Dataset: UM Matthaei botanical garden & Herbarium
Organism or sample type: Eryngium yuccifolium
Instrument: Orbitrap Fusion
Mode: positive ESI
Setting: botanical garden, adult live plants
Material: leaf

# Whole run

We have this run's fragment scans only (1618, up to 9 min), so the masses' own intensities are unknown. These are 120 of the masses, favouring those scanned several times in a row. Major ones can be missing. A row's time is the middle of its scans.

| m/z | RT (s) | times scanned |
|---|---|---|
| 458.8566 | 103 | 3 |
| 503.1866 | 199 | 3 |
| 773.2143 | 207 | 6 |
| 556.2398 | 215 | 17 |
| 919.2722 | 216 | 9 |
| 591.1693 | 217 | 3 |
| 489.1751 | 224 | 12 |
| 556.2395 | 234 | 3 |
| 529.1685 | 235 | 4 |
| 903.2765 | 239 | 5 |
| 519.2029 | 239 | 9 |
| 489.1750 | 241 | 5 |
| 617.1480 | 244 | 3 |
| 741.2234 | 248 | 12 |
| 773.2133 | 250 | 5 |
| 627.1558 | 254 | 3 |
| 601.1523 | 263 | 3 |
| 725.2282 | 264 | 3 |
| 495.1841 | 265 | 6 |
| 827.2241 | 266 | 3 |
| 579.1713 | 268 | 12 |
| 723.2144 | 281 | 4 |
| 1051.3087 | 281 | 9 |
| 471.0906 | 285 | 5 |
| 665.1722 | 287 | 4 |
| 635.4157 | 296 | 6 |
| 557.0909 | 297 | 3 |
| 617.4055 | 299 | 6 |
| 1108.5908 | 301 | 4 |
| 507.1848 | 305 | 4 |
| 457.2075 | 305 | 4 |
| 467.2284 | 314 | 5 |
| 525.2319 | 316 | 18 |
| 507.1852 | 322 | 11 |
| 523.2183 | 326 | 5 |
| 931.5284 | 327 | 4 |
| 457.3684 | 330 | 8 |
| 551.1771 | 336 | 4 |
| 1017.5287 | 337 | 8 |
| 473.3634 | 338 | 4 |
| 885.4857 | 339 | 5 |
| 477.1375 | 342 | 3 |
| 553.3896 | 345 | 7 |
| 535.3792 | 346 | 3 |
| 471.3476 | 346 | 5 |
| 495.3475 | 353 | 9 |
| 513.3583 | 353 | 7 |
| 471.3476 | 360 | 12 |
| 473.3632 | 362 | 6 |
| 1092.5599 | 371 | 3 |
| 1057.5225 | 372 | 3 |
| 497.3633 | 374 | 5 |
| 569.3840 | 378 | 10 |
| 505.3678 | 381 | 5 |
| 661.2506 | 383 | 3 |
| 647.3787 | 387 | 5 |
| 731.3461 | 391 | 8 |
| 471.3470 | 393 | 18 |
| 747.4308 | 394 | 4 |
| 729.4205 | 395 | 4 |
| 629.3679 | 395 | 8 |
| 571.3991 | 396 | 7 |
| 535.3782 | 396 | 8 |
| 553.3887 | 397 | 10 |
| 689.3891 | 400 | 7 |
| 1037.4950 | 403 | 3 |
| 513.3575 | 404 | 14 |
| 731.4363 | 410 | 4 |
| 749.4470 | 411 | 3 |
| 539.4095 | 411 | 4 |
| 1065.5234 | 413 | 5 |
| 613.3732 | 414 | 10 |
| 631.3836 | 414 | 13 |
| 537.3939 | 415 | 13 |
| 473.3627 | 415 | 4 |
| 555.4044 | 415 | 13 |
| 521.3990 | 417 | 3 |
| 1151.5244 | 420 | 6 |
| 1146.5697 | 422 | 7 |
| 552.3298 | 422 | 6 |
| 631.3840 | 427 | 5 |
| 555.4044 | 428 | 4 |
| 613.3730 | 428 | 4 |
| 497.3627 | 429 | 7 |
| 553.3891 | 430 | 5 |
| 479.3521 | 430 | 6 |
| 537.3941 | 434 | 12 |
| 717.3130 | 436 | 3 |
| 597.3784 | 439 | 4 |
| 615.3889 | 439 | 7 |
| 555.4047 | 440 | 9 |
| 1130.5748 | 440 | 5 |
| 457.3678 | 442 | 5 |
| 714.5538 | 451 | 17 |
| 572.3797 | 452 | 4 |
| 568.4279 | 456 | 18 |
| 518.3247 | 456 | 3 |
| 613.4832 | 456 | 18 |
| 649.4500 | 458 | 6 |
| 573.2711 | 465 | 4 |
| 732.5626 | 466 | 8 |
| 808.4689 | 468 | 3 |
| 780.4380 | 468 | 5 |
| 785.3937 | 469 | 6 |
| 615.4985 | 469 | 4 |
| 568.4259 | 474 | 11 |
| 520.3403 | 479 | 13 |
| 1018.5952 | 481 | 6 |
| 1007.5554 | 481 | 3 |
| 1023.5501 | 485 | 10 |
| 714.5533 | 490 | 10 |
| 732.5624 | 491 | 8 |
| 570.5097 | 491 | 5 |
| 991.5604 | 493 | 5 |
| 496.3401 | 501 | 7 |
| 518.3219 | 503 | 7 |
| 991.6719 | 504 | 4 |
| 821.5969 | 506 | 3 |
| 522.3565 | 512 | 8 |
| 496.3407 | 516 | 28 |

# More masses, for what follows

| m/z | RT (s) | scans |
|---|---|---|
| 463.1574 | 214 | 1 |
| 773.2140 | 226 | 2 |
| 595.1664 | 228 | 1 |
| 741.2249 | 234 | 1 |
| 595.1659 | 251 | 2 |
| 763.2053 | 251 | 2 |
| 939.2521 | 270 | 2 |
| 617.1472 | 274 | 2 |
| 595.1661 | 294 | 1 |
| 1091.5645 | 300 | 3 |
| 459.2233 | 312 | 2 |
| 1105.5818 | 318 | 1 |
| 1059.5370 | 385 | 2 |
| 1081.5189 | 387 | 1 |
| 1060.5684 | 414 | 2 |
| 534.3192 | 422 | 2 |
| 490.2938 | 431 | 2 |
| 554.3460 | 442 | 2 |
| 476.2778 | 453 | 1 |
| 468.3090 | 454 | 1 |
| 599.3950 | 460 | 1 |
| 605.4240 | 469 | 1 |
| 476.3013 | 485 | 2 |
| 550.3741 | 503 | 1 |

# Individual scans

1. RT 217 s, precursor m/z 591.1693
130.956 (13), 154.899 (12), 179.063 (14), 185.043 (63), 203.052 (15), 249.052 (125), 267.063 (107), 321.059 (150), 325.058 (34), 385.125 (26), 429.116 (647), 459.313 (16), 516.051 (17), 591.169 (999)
Tentatively O=C(OCc1ccccc1)c1c(OC2OC(CO)C(O)C(O)C2O)cccc1OC1OC(CO)C(O)C(O)C1O or a related isomer (C26H32O14, [M+Na]+). Likely class: Organooxygen compounds.
Fragment ions:
185.043: C6H10NaO5+
267.063: C14H12NaO4+
321.059: C13H14NaO8+
325.058: C14H13O9+
429.116: C20H22NaO9+
591.169: C26H32NaO14+ precursor
Ranked candidates for C26H32O14 [M+Na]+:
O=C(OCc1ccccc1)c1c(OC2OC(CO)C(O)C(O)C2O)cccc1OC1OC(CO)C(O)C(O)C1O: 23%
O=C(OCc1ccccc1)c1cccc(OC2OC(CO)C(O)C(O)C2O)c1OC1OC(CO)C(O)C(O)C1O: 11%
none of these: 66%

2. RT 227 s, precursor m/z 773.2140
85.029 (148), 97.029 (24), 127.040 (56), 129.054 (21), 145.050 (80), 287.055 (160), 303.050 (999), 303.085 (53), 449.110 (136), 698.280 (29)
Tentatively Quercetin 3-galactoside-7-neohesperidoside, CC1OC(OC2C(Oc3cc(O)c4c(=O)c(OC5OC(CO)C(O)C(O)C5O)c(-c5ccc(O)c(O)c5)oc4c3)OC(CO)C(O)C2O)C(O)C(O)C1O or a related isomer (C33H40O21, [M+H]+). Likely class: Flavonoids.
Fragment ions:
85.029: C4H5O2+
127.040: C6H7O3+
145.050: C6H9O4+
287.055: C15H11O6+
303.050: C15H11O7+
449.110: C21H21O11+

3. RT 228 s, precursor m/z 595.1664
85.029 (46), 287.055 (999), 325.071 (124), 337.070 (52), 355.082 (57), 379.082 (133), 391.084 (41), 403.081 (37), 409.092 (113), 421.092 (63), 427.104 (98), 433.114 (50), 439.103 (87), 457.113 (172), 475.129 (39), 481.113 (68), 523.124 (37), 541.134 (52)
[M+H]+ of C27H30O15. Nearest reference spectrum Vicenin 2, O=c1cc(-c2ccc(O)cc2)oc2c(C3OC(CO)C(O)C(O)C3O)c(O)c(C3OC(CO)C(O)C(O)C3O)c(O)c12; the fit is partial, so an isomer is as likely. Compound class: Phenylpropanoids and polyketides > Flavonoids.
Fragment ions:
85.029: C4H5O2+
287.055: C15H11O6+
325.071: C18H13O6+
337.070: C19H13O6+
355.082: C19H15O7+
427.104: C22H19O9+
457.113: C23H21O10+
481.113: C25H21O10+
523.124: C27H23O11+
541.134: C27H25O12+

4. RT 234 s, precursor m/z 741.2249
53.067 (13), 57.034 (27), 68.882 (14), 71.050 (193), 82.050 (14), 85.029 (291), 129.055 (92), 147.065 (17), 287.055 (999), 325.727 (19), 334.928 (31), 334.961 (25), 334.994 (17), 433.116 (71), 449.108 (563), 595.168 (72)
Putatively Clitorin (C33H40O19, [M+H]+): OC1C(OCC2OC(Oc3c(-c4ccc(O)cc4)oc4cc(O)cc(O)c4c3=O)C(OC3OC(C)C(O)C(O)C3O)C(O)C2O)OC(C)C(O)C1O Alternative with the same formula: Kaempferol-3-O-galactoside-6''-rhamnoside-3'''-rha (CC1OC(OC2C(O)C(C)OC(OCC3OC(Oc4c(-c5ccc(O)cc5)oc5cc(O)cc(O)c5c4=O)C(O)C(O)C3O)C2O)C(O)C(O)C1O). Compound class: Phenylpropanoids and polyketides > Flavonoids.
Fragment ions:
57.034: C3H5O+
71.050: C4H7O+
85.029: C4H5O2+
129.055: C6H9O3+
147.065: C6H11O4+
287.055: C15H11O6+
433.116: C21H21O10+
449.108: C21H21O11+
595.168: C27H31O15+

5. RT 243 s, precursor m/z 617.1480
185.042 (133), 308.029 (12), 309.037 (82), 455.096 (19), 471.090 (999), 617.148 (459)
Kaempferol-3-O-glucoside-7-O-rhamnoside, CC1OC(Oc2cc(O)c3c(=O)c(OC4OC(CO)C(O)C(O)C4O)c(-c4ccc(O)cc4)oc3c2)C(O)C(O)C1O or a close isomer (C27H30O15, [M+Na]+). Likely class: Flavonoids.
Fragment ions:
185.042: C6H10NaO5+
309.037: C15H10NaO6+
471.090: C21H20NaO11+
617.148: C27H30NaO15+ precursor
Ranked candidates for C27H30O15 [M+Na]+:
Kaempferol-3-O-glucoside-7-O-rhamnoside, CC1OC(Oc2cc(O)c3c(=O)c(OC4OC(CO)C(O)C(O)C4O)c(-c4ccc(O)cc4)oc3c2)C(O)C(O)C1O: 31%
kaempferol 3-O-rhamnoside-7-O-glucoside, CC1OC(Oc2c(-c3ccc(O)cc3)oc3cc(OC4OC(CO)C(O)C(O)C4O)cc(O)c3c2=O)C(O)C(O)C1O: 11%
CC1OC(Oc2cc(O)cc3oc(-c4ccc(O)cc4)c(OC4OC(CO)C(O)C(O)C4O)c(=O)c23)C(O)C(O)C1O: 3%
none of these: 55%

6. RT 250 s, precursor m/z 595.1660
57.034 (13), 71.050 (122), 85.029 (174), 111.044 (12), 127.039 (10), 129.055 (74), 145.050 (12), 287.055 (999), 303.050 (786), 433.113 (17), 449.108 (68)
Neutral formula C27H30O15 ([M+H]+); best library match Quercetin-3,7-O-alpha-L-dirhamnopyranoside, SMILES CC1OC(Oc2cc(O)c3c(=O)c(OC4OC(C)C(O)C(O)C4O)c(-c4ccc(O)c(O)c4)oc3c2)C(O)C(O)C1O. Regioisomers cannot be ruled out by MS2. (Phenylpropanoids and polyketides > Flavonoids).
Fragment ions:
57.034: C3H5O+
71.050: C4H7O+
85.029: C4H5O2+
129.055: C6H9O3+
287.055: C15H11O6+
303.050: C15H11O7+
433.113: C21H21O10+
449.108: C21H21O11+

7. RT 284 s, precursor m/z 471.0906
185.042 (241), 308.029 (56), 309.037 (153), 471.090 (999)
Likely Kaempferol-3-O-glucoside, O=c1c(OC2OC(CO)C(O)C(O)C2O)c(-c2ccc(O)cc2)oc2cc(O)cc(O)c12 or a close isomer (C21H20O11, [M+Na]+). Likely class: Flavonoids.
Fragment ions:
185.042: C6H10NaO5+
308.029: C15H9NaO6+•
309.037: C15H10NaO6+
471.090: C21H20NaO11+ precursor

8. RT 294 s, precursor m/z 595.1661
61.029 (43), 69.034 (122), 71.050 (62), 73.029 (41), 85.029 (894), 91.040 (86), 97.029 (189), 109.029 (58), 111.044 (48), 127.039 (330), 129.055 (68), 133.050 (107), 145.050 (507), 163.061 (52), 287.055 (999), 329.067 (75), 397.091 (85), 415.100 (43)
[M+H]+ of C27H30O15. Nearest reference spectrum Kaempferol-3-O-glucosyl(1-2)rhamnoside, CC1OC(Oc2c(-c3ccc(O)cc3)oc3cc(O)cc(O)c3c2=O)C(OC2OC(CO)C(O)C(O)C2O)C(O)C1O; the fit is partial, so an isomer is as likely. Alternative with the same formula: Kaempferol-7-O-neohesperidoside (CC1OC(OC2C(Oc3c(-c4ccc(O)cc4)oc4cc(O)cc(O)c4c3=O)OC(CO)C(O)C2O)C(O)C(O)C1O). Compound class: Phenylpropanoids and polyketides / Flavonoids.
Fragment ions:
61.029: C2H5O2+
69.034: C4H5O+
71.050: C4H7O+
73.029: C3H5O2+
85.029: C4H5O2+
97.029: C5H5O2+
111.044: C6H7O2+
127.039: C6H7O3+
129.055: C6H9O3+
145.050: C6H9O4+
163.061: C6H11O5+
287.055: C15H11O6+
329.067: C17H13O7+

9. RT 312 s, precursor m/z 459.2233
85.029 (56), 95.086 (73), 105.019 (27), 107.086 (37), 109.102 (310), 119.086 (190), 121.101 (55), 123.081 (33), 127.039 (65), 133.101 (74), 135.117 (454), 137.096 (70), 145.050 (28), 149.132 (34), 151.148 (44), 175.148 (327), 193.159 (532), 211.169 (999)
Tentatively CC1=CC(=O)CC(C)(C)C1CCC(C)OC1OC(COC(=O)CC(=O)O)C(O)C(O)C1O or a related isomer (C22H34O10, [M+H]+). Likely class: Fatty Acyls.
Fragment ions:
85.029: C4H5O2+
95.086: C7H11+
109.102: C8H13+
119.086: C9H11+
121.101: C9H13+
127.039: C6H7O3+
133.101: C10H13+
135.117: C10H15+
137.096: C9H13O+
151.148: C11H19+
175.148: C13H19+
193.159: C13H21O+
211.169: C13H23O2+

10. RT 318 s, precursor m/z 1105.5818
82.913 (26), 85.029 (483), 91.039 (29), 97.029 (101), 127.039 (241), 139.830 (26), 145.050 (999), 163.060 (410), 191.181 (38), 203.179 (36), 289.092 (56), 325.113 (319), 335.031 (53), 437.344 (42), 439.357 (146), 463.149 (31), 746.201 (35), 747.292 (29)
Tentatively Calenduloside D, CC1(C)CCC2(C(=O)OC3OC(CO)C(O)C(O)C3O)CCC3(C)C(=CCC4C5(C)CCC(OC6OC(CO)C(O)C(OC7OC(CO)C(O)C(O)C7O)C6OC6OC(CO)C(O)C(O)C6O)C(C)(C)C5CCC43C)C2C1 or a related isomer (C54H88O23, [M+H]+). Likely class: Prenol lipids.
Fragment ions:
85.029: C4H5O2+
97.029: C5H5O2+
127.039: C6H7O3+
145.050: C6H9O4+
163.060: C6H11O5+
289.092: C12H17O8+
325.113: C12H21O10+
437.344: C30H45O2+
439.357: C30H47O2+
Ranked candidates for C54H88O23 [M+H]+:
Calenduloside D, CC1(C)CCC2(C(=O)OC3OC(CO)C(O)C(O)C3O)CCC3(C)C(=CCC4C5(C)CCC(OC6OC(CO)C(O)C(OC7OC(CO)C(O)C(O)C7O)C6OC6OC(CO)C(O)C(O)C6O)C(C)(C)C5CCC43C)C2C1: 39%
CC1(C)CCC2(C(=O)OC3OC(CO)C(O)C(O)C3OC3OC(CO)C(O)C(O)C3O)CCC3(C)C(=CCC4C5(C)CCC(OC6OC(CO)C(O)C(O)C6OC6OC(CO)C(O)C(O)C6O)C(C)(C)C5CCC43C)C2C1: 9%
CC1(C)CCC2(C(=O)OC3OC(CO)C(O)C(O)C3O)CCC3(C)C(=CCC4C5(C)CCC(OC6OC(CO)C(OC7OC(CO)C(O)C(O)C7O)C(O)C6OC6OC(CO)C(O)C(O)C6O)C(C)(C)C5CCC43C)C2C1: 7%
CC1(C)CCC2(C(=O)OC3OC(COC4OC(CO)C(O)C(O)C4O)C(O)C(O)C3O)CCC3(C)C(=CCC4C5(C)CCC(OC6OC(CO)C(O)C(O)C6OC6OC(CO)C(O)C(O)C6O)C(C)(C)C5CCC43C)C2C1: 3%
none of these: 42%

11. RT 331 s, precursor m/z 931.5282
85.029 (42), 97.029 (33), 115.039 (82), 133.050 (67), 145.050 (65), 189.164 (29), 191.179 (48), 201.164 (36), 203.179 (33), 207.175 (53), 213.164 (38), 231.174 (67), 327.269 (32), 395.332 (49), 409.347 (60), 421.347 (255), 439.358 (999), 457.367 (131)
Tentatively CC1(C)CCC2(CO)C(O)CC3(C)C(=CCC4C5(C)CCC(OC6OCC(O)C(O)C6OC6OC(CO)C(OC7OC(CO)C(O)C(O)C7O)C(O)C6O)C(C)(CO)C5CCC43C)C2C1 or a related isomer (C47H78O18, [M+H]+). Likely class: Prenol lipids.
Fragment ions:
85.029: C4H5O2+
115.039: C5H7O3+
133.050: C5H9O4+
145.050: C6H9O4+
191.179: C14H23+
207.175: C14H23O+
231.174: C16H23O+
395.332: C28H43O+
409.347: C29H45O+
421.347: C30H45O+
439.358: C30H47O2+
457.367: C30H49O3+

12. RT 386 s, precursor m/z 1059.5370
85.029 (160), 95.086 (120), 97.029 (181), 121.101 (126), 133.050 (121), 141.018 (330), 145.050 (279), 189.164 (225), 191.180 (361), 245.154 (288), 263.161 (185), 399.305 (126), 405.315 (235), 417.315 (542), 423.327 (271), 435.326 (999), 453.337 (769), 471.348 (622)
Tentatively CC=C(C)C(=O)OC1C(O)C(C)(C)CC2C3=CCC4C5(C)CCC(OC6OC(C(=O)O)C(O)C(OC7OCC(O)C(O)C7O)C6OC6OC(CO)C(O)C(O)C6O)C(C)(C)C5CCC4(C)C3(C)C(O)C(O)C21CO or a related isomer (C52H82O22, [M+H]+).
Fragment ions:
85.029: C4H5O2+
95.086: C7H11+
97.029: C5H5O2+
121.101: C9H13+
133.050: C5H9O4+
141.018: C6H5O4+
145.050: C6H9O4+
189.164: C14H21+
191.180: C14H23+
245.154: C16H21O2+
399.305: C30H39+
405.315: C29H41O+
417.315: C30H41O+
423.327: C29H43O2+
435.326: C30H43O2+
453.337: C30H45O3+
471.348: C30H47O4+

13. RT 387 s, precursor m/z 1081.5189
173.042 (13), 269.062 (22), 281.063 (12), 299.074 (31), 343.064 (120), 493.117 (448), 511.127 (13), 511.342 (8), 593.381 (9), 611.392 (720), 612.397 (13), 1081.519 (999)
Appears at about the same time as scan 12, and the two masses fit one molecule, C52H82O22, as [M+H]+ there and [M+Na]+ here. Without that clue: Tentatively Eryngioside 94A, CC=C(C)C(=O)OC1C(O)C2(CO)C(CC1(C)C)C1=CCC3C4(C)CCC(OC5OC(C(=O)O)C(O)C(OC6OCC(O)C(O)C6O)C5OC5OC(CO)C(O)C(O)C5O)C(C)(C)C4CCC3(C)C1(C)C(O)C2O or a related isomer (C52H82O22, [M+Na]+).
Fragment ions:
299.074: C11H16NaO8+
343.064: C12H16NaO10+
493.117: C17H26NaO15+
611.392: C35H56NaO7+
1081.519: C52H82NaO22+ precursor

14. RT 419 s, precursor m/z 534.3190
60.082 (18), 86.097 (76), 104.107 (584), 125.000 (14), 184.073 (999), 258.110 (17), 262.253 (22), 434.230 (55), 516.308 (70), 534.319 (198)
Likely the lipid PC 18:2 (C26H48NO8P, [M+H]+).
Fragment ions:
86.097: C5H12N+
104.107: C5H14NO+
184.073: C5H15NO4P+
434.230: C20H37NO7P+
534.319: C26H49NO8P+ precursor

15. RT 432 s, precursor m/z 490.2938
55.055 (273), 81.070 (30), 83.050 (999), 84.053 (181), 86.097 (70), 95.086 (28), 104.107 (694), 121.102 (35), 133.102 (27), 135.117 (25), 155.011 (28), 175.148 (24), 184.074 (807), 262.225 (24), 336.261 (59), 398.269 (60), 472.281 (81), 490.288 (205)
Level 3: LPC 16:3 | C24H44NO7P | [M+H]+. Double-bond position and branching are not determined.
Fragment ions:
55.055: C4H7+
83.050: C5H7O+
86.097: C5H12N+
104.107: C5H14NO+
184.074: C5H15NO4P+
398.269: C18H41NO6P+

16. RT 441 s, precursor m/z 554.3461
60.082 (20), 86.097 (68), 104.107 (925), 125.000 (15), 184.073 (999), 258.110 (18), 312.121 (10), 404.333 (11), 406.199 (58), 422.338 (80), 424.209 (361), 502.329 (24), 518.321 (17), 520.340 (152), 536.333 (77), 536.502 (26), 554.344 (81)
A weak lead: PC 18:0;O, C26H52NO9P, [M+H]+.
Fragment ions:
86.097: C5H12N+
104.107: C5H14NO+
184.073: C5H15NO4P+
424.209: C18H35NO8P+
554.344: C26H53NO9P+ precursor

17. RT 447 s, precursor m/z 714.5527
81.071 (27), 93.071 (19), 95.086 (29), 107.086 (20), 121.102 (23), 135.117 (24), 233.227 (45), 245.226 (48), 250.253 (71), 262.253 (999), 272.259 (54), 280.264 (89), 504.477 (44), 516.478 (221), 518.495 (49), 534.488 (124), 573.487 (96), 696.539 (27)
A weak lead: HexCer 34:2;O3, C40H75NO9, [M+H]+.
Fragment ions:
233.227: C17H29+
250.253: C17H32N+
262.253: C18H32N+
272.259: C16H34NO2+
280.264: C18H34NO+
504.477: C33H62NO2+
516.478: C34H62NO2+
518.495: C34H64NO2+
534.488: C34H64NO3+
573.487: C37H65O4+

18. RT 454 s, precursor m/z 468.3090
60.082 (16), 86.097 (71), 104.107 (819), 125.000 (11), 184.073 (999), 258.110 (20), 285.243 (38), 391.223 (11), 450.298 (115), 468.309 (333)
Lipid: LPC 14:0 (C22H46NO7P, [M+H]+). The spectrum gives chain length, not branching or attachment site.
Fragment ions:
86.097: C5H12N+
104.107: C5H14NO+
184.073: C5H15NO4P+
450.298: C22H45NO6P+
468.309: C22H47NO7P+ precursor

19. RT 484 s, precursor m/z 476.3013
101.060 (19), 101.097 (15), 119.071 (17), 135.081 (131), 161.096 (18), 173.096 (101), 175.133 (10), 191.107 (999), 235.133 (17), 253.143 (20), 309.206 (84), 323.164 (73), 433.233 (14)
[M+NH4]+ of C27H38O6, probably CCCCOCCOCC(O)COc1ccc(C(C)(C)c2ccc(OCC3CO3)cc2)cc1. Likely class: Benzene and substituted derivatives.
Fragment ions:
135.081: C9H11O+
173.096: C12H13O+
191.107: C12H15O2+ from *C(C)(C)c1ccc(OCC2CO2)cc1
309.206: C18H29O4+ from *C(C)(C)c1ccc(OCC(O)COCCOCCCC)cc1
Ranked candidates for C27H38O6 [M+NH4]+:
CCCCOCCOCC(O)COc1ccc(C(C)(C)c2ccc(OCC3CO3)cc2)cc1: 78%
none of these: 22%

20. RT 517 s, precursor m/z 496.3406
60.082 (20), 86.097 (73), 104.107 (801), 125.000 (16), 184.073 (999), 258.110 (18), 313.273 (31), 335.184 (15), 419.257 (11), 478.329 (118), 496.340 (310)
Lipid: LPC 16:0 (C24H50NO7P, [M+H]+). Branching and the place of the chain on the backbone are not determined.
Fragment ions:
86.097: C5H12N+
104.107: C5H14NO+
184.073: C5H15NO4P+
478.329: C24H49NO6P+
496.340: C24H51NO7P+ precursor

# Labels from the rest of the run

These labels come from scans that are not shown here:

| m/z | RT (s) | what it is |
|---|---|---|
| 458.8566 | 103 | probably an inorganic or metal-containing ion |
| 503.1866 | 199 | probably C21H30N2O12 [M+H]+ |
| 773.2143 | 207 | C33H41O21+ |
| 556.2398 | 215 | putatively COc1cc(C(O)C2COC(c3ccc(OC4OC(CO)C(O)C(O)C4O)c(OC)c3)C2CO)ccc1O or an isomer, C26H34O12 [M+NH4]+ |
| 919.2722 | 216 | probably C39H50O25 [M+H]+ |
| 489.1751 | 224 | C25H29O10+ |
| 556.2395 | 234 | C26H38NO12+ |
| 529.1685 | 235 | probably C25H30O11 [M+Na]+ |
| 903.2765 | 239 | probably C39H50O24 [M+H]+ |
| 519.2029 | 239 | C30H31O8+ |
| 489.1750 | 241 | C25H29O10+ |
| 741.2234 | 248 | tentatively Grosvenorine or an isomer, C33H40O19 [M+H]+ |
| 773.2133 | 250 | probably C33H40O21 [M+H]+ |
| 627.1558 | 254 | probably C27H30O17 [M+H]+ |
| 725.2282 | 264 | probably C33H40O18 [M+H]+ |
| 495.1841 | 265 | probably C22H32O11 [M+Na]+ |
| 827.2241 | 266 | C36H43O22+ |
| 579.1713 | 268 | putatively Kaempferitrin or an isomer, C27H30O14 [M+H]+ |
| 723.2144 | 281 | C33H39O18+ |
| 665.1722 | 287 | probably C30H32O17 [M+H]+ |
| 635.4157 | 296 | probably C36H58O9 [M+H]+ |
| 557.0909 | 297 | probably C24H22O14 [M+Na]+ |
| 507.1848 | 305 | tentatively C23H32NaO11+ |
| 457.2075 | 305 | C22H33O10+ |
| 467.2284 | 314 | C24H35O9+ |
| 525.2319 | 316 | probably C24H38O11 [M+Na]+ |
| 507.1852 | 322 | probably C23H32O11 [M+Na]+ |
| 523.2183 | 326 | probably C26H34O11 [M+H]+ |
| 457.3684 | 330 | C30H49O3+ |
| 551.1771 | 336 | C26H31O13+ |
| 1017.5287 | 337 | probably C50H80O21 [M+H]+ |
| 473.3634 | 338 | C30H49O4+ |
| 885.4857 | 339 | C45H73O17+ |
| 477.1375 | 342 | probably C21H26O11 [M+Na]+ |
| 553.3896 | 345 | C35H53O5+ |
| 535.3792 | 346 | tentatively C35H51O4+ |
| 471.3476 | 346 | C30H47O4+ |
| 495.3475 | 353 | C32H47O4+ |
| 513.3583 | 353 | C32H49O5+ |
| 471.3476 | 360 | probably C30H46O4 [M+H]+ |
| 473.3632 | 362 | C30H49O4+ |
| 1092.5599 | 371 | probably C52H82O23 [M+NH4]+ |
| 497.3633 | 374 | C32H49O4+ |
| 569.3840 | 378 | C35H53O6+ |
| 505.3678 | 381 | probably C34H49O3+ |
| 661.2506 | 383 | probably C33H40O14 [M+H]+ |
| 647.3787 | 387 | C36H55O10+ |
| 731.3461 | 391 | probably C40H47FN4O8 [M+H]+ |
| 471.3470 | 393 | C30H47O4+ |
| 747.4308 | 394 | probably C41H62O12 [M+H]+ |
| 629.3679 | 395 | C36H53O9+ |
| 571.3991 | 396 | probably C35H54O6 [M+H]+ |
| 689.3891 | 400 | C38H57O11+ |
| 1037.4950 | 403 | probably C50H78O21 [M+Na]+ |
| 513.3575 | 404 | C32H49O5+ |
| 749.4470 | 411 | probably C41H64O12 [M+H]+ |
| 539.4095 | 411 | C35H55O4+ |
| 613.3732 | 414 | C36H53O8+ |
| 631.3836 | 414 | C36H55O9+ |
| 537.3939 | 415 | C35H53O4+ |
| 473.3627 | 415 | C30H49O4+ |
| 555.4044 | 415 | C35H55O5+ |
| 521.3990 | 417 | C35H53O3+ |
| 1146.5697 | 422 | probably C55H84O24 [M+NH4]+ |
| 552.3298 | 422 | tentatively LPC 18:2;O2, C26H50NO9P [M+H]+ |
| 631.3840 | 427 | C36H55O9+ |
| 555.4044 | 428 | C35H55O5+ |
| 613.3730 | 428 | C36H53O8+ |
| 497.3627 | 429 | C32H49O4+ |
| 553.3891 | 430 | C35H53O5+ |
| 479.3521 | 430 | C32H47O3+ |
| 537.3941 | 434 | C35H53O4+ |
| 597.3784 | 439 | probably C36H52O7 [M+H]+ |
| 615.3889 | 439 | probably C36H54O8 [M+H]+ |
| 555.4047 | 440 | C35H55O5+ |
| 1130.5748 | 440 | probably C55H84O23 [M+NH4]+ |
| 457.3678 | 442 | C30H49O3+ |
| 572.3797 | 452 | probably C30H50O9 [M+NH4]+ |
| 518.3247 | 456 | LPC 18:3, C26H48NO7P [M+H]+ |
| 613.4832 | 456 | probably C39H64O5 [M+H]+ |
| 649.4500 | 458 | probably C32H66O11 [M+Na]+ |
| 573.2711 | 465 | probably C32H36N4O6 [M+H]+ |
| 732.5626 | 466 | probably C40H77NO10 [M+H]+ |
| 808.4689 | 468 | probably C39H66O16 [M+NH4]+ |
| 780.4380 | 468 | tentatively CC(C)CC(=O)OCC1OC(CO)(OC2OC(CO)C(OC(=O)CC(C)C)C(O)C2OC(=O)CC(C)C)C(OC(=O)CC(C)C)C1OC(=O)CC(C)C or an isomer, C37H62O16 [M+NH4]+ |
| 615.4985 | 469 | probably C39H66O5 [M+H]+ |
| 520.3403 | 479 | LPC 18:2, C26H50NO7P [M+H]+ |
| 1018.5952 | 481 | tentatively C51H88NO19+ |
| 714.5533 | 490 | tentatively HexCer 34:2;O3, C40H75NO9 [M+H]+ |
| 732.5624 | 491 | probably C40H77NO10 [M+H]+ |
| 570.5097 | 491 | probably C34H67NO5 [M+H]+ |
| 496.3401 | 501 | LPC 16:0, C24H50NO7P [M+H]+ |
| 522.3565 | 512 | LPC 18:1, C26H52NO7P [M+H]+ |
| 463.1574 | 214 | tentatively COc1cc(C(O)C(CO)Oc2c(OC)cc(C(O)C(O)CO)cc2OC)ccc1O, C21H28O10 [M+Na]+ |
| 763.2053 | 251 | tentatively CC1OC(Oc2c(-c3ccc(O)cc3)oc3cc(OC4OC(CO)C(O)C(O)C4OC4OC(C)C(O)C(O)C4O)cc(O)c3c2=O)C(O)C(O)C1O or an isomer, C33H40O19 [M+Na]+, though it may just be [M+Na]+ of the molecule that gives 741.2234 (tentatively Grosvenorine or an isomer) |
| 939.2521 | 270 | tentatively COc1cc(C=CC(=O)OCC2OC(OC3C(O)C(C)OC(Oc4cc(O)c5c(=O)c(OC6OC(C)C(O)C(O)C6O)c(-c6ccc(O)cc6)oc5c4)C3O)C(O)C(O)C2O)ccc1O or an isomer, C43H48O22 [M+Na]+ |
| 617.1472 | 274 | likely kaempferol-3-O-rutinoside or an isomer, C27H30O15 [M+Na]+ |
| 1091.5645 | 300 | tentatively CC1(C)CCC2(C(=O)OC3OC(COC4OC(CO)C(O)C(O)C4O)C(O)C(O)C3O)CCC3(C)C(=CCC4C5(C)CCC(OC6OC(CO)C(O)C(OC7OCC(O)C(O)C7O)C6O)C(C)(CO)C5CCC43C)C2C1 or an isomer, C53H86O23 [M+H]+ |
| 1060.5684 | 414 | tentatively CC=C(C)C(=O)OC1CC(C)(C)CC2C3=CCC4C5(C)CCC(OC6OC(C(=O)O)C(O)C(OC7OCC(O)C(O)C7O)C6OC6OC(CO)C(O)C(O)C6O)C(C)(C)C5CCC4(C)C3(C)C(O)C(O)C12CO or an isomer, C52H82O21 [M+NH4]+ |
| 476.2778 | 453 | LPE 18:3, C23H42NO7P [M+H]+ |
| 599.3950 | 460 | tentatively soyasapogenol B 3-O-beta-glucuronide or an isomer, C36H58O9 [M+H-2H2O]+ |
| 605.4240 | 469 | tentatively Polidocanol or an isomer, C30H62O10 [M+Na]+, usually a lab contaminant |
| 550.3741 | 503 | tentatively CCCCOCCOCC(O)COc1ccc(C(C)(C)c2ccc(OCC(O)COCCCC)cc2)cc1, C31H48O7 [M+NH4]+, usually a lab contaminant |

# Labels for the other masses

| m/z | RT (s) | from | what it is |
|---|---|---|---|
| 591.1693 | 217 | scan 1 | tentatively O=C(OCc1ccccc1)c1c(OC2OC(CO)C(O)C(O)C2O)cccc1OC1OC(CO)C(O)C(O)C1O or an isomer, C26H32O14 [M+Na]+ |
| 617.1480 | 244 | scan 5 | Kaempferol-3-O-glucoside-7-O-rhamnoside or an isomer, C27H30O15 [M+Na]+ |
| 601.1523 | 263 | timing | probably [M+Na]+ of the molecule that gives 579.1713 (putatively Kaempferitrin or an isomer) |
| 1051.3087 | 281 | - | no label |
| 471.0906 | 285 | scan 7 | likely Kaempferol-3-O-glucoside or an isomer, C21H20O11 [M+Na]+ |
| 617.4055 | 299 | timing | probably [M+H-H2O]+ of the molecule that gives 635.4157 (C36H58O9) |
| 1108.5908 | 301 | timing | probably [M+NH4]+ of the molecule that gives 1091.5645 (C53H86O23) |
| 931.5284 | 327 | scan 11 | tentatively CC1(C)CCC2(CO)C(O)CC3(C)C(=CCC4C5(C)CCC(OC6OCC(O)C(O)C6OC6OC(CO)C(OC7OC(CO)C(O)C(O)C7O)C(O)C6O)C(C)(CO)C5CCC43C)C2C1 or an isomer, C47H78O18 [M+H]+ |
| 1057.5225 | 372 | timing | probably [M+H-H2O]+ of the molecule that gives 1092.5599 (C52H82O23) |
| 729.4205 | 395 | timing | probably [M+H-H2O]+ of the molecule that gives 747.4308 (C41H62O12) |
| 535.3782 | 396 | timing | probably [M+H-2H2O]+ of the molecule that gives 571.3991 (C35H54O6) |
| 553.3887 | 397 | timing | probably [M+H-H2O]+ of the molecule that gives 571.3991 (C35H54O6) |
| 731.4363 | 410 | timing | probably [M+H-H2O]+ of the molecule that gives 749.4470 (C41H64O12) |
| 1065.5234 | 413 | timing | probably [M+Na]+ of the molecule that gives 1060.5684 (C52H82O21) |
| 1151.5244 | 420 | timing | probably [M+Na]+ of the molecule that gives 1146.5697 (C55H84O24) |
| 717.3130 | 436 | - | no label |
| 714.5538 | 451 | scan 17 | tentatively HexCer 34:2;O3, C40H75NO9 [M+H]+ |
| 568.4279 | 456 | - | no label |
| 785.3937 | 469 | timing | probably [M+Na]+ of the molecule that gives 780.4380 (C37H62O16) |
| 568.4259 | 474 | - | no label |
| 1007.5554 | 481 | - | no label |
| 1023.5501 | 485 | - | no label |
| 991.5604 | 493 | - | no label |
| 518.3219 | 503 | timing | probably [M+Na]+ of the molecule that gives 496.3401 (LPC 16:0) |
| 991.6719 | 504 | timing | probably [2M+H]+ of the molecule that gives 496.3401 (LPC 16:0) |
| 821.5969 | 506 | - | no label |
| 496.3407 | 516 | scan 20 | LPC 16:0, C24H50NO7P [M+H]+ |
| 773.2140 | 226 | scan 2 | tentatively Quercetin 3-galactoside-7-neohesperidoside or an isomer, C33H40O21 [M+H]+ |
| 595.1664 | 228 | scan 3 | tentatively Vicenin 2 or an isomer, C27H30O15 [M+H]+ |
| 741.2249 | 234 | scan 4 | putatively Clitorin or an isomer, C33H40O19 [M+H]+ |
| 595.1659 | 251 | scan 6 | putatively Quercetin-3,7-O-alpha-L-dirhamnopyranoside or an isomer, C27H30O15 [M+H]+ |
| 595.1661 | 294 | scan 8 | tentatively Kaempferol-3-O-glucosyl(1-2)rhamnoside or an isomer, C27H30O15 [M+H]+ |
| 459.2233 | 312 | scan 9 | tentatively CC1=CC(=O)CC(C)(C)C1CCC(C)OC1OC(COC(=O)CC(=O)O)C(O)C(O)C1O or an isomer, C22H34O10 [M+H]+ |
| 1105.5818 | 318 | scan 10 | tentatively Calenduloside D or an isomer, C54H88O23 [M+H]+ |
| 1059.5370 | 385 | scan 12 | tentatively CC=C(C)C(=O)OC1C(O)C(C)(C)CC2C3=CCC4C5(C)CCC(OC6OC(C(=O)O)C(O)C(OC7OCC(O)C(O)C7O)C6OC6OC(CO)C(O)C(O)C6O)C(C)(C)C5CCC4(C)C3(C)C(O)C(O)C21CO or an isomer, C52H82O22 [M+H]+ |
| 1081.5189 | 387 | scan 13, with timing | tentatively Eryngioside 94A or an isomer, C52H82O22 [M+Na]+, though it may just be [M+Na]+ of the molecule that gives 1059.5370 (C52H82O22) |
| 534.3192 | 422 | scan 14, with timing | likely PC 18:2, C26H48NO8P [M+H]+, though it may just be [M+H-H2O]+ of the molecule that gives 552.3298 (tentatively LPC 18:2;O2) |
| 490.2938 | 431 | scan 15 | LPC 16:3, C24H44NO7P [M+H]+ |
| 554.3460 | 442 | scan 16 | tentatively PC 18:0;O, C26H52NO9P [M+H]+ |
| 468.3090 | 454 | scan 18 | LPC 14:0, C22H46NO7P [M+H]+ |
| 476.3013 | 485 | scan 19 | likely CCCCOCCOCC(O)COc1ccc(C(C)(C)c2ccc(OCC3CO3)cc2)cc1, C27H38O6 [M+NH4]+, usually a lab contaminant |

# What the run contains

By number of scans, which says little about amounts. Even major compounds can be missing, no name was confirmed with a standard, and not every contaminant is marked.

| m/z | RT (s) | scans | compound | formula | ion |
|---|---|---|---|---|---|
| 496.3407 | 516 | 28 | LPC 16:0 | C24H50NO7P | [M+H]+ |
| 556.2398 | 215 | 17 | putatively COc1cc(C(O)C2COC(c3ccc(OC4OC(CO)C(O)C(O)C4O)c(OC)c3)C2CO)ccc1O or an isomer | C26H34O12 | [M+NH4]+ |
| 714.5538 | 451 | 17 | tentatively HexCer 34:2;O3 | C40H75NO9 | [M+H]+ |
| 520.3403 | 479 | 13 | LPC 18:2 | C26H50NO7P | [M+H]+ |
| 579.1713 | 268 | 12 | putatively Kaempferitrin or an isomer | C27H30O14 | [M+H]+ |
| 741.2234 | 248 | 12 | tentatively Grosvenorine or an isomer | C33H40O19 | [M+H]+ |
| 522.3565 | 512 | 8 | LPC 18:1 | C26H52NO7P | [M+H]+ |
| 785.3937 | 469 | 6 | tentatively CC(C)CC(=O)OCC1OC(CO)(OC2OC(CO)C(OC(=O)CC(C)C)C(O)C2OC(=O)CC(C)C)C(OC(=O)CC(C)C)C1OC(=O)CC(C)C or an isomer | C37H62O16 | probably [M+Na]+ |
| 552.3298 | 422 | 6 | tentatively LPC 18:2;O2 | C26H50NO9P | [M+H]+ |
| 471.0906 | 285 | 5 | likely Kaempferol-3-O-glucoside or an isomer | C21H20O11 | [M+Na]+ |
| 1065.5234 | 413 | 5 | tentatively CC=C(C)C(=O)OC1CC(C)(C)CC2C3=CCC4C5(C)CCC(OC6OC(C(=O)O)C(O)C(OC7OCC(O)C(O)C7O)C6OC6OC(CO)C(O)C(O)C6O)C(C)(C)C5CCC4(C)C3(C)C(O)C(O)C12CO or an isomer | C52H82O21 | probably [M+Na]+ |
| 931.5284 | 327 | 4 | tentatively CC1(C)CCC2(CO)C(O)CC3(C)C(=CCC4C5(C)CCC(OC6OCC(O)C(O)C6OC6OC(CO)C(OC7OC(CO)C(O)C(O)C7O)C(O)C6O)C(C)(CO)C5CCC43C)C2C1 or an isomer | C47H78O18 | [M+H]+ |
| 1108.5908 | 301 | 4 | tentatively CC1(C)CCC2(C(=O)OC3OC(COC4OC(CO)C(O)C(O)C4O)C(O)C(O)C3O)CCC3(C)C(=CCC4C5(C)CCC(OC6OC(CO)C(O)C(OC7OCC(O)C(O)C7O)C6O)C(C)(CO)C5CCC43C)C2C1 or an isomer | C53H86O23 | probably [M+NH4]+ |
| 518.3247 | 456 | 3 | LPC 18:3 | C26H48NO7P | [M+H]+ |
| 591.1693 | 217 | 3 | tentatively O=C(OCc1ccccc1)c1c(OC2OC(CO)C(O)C(O)C2O)cccc1OC1OC(CO)C(O)C(O)C1O or an isomer | C26H32O14 | [M+Na]+ |
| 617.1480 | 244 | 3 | Kaempferol-3-O-glucoside-7-O-rhamnoside or an isomer | C27H30O15 | [M+Na]+ |
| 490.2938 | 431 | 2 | LPC 16:3 | C24H44NO7P | [M+H]+ |
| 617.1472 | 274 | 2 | likely kaempferol-3-O-rutinoside or an isomer | C27H30O15 | [M+Na]+ |
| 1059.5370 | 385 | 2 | tentatively CC=C(C)C(=O)OC1C(O)C(C)(C)CC2C3=CCC4C5(C)CCC(OC6OC(C(=O)O)C(O)C(OC7OCC(O)C(O)C7O)C6OC6OC(CO)C(O)C(O)C6O)C(C)(C)C5CCC4(C)C3(C)C(O)C(O)C21CO or an isomer | C52H82O22 | [M+H]+ |
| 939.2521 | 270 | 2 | tentatively COc1cc(C=CC(=O)OCC2OC(OC3C(O)C(C)OC(Oc4cc(O)c5c(=O)c(OC6OC(C)C(O)C(O)C6O)c(-c6ccc(O)cc6)oc5c4)C3O)C(O)C(O)C2O)ccc1O or an isomer | C43H48O22 | [M+Na]+ |
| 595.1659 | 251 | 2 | putatively Quercetin-3,7-O-alpha-L-dirhamnopyranoside or an isomer | C27H30O15 | [M+H]+ |
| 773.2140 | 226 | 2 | tentatively Quercetin 3-galactoside-7-neohesperidoside or an isomer | C33H40O21 | [M+H]+ |
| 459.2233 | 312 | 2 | tentatively CC1=CC(=O)CC(C)(C)C1CCC(C)OC1OC(COC(=O)CC(=O)O)C(O)C(O)C1O or an isomer | C22H34O10 | [M+H]+ |
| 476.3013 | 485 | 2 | likely CCCCOCCOCC(O)COc1ccc(C(C)(C)c2ccc(OCC3CO3)cc2)cc1, usually a lab contaminant | C27H38O6 | [M+NH4]+ |
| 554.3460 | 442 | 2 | tentatively PC 18:0;O | C26H52NO9P | [M+H]+ |
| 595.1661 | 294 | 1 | tentatively Kaempferol-3-O-glucosyl(1-2)rhamnoside or an isomer | C27H30O15 | [M+H]+ |
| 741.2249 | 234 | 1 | putatively Clitorin or an isomer | C33H40O19 | [M+H]+ |
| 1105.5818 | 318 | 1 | tentatively Calenduloside D or an isomer | C54H88O23 | [M+H]+ |
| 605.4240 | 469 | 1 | tentatively Polidocanol or an isomer, usually a lab contaminant | C30H62O10 | [M+Na]+ |
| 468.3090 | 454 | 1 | LPC 14:0 | C22H46NO7P | [M+H]+ |
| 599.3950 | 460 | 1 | tentatively soyasapogenol B 3-O-beta-glucuronide or an isomer | C36H58O9 | [M+H-2H2O]+ |
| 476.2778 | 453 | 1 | LPE 18:3 | C23H42NO7P | [M+H]+ |
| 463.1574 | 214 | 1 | tentatively COc1cc(C(O)C(CO)Oc2c(OC)cc(C(O)C(O)CO)cc2OC)ccc1O | C21H28O10 | [M+Na]+ |
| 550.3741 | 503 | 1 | tentatively CCCCOCCOCC(O)COc1ccc(C(C)(C)c2ccc(OCC(O)COCCCC)cc2)cc1, usually a lab contaminant | C31H48O7 | [M+NH4]+ |
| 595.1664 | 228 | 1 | tentatively Vicenin 2 or an isomer | C27H30O15 | [M+H]+ |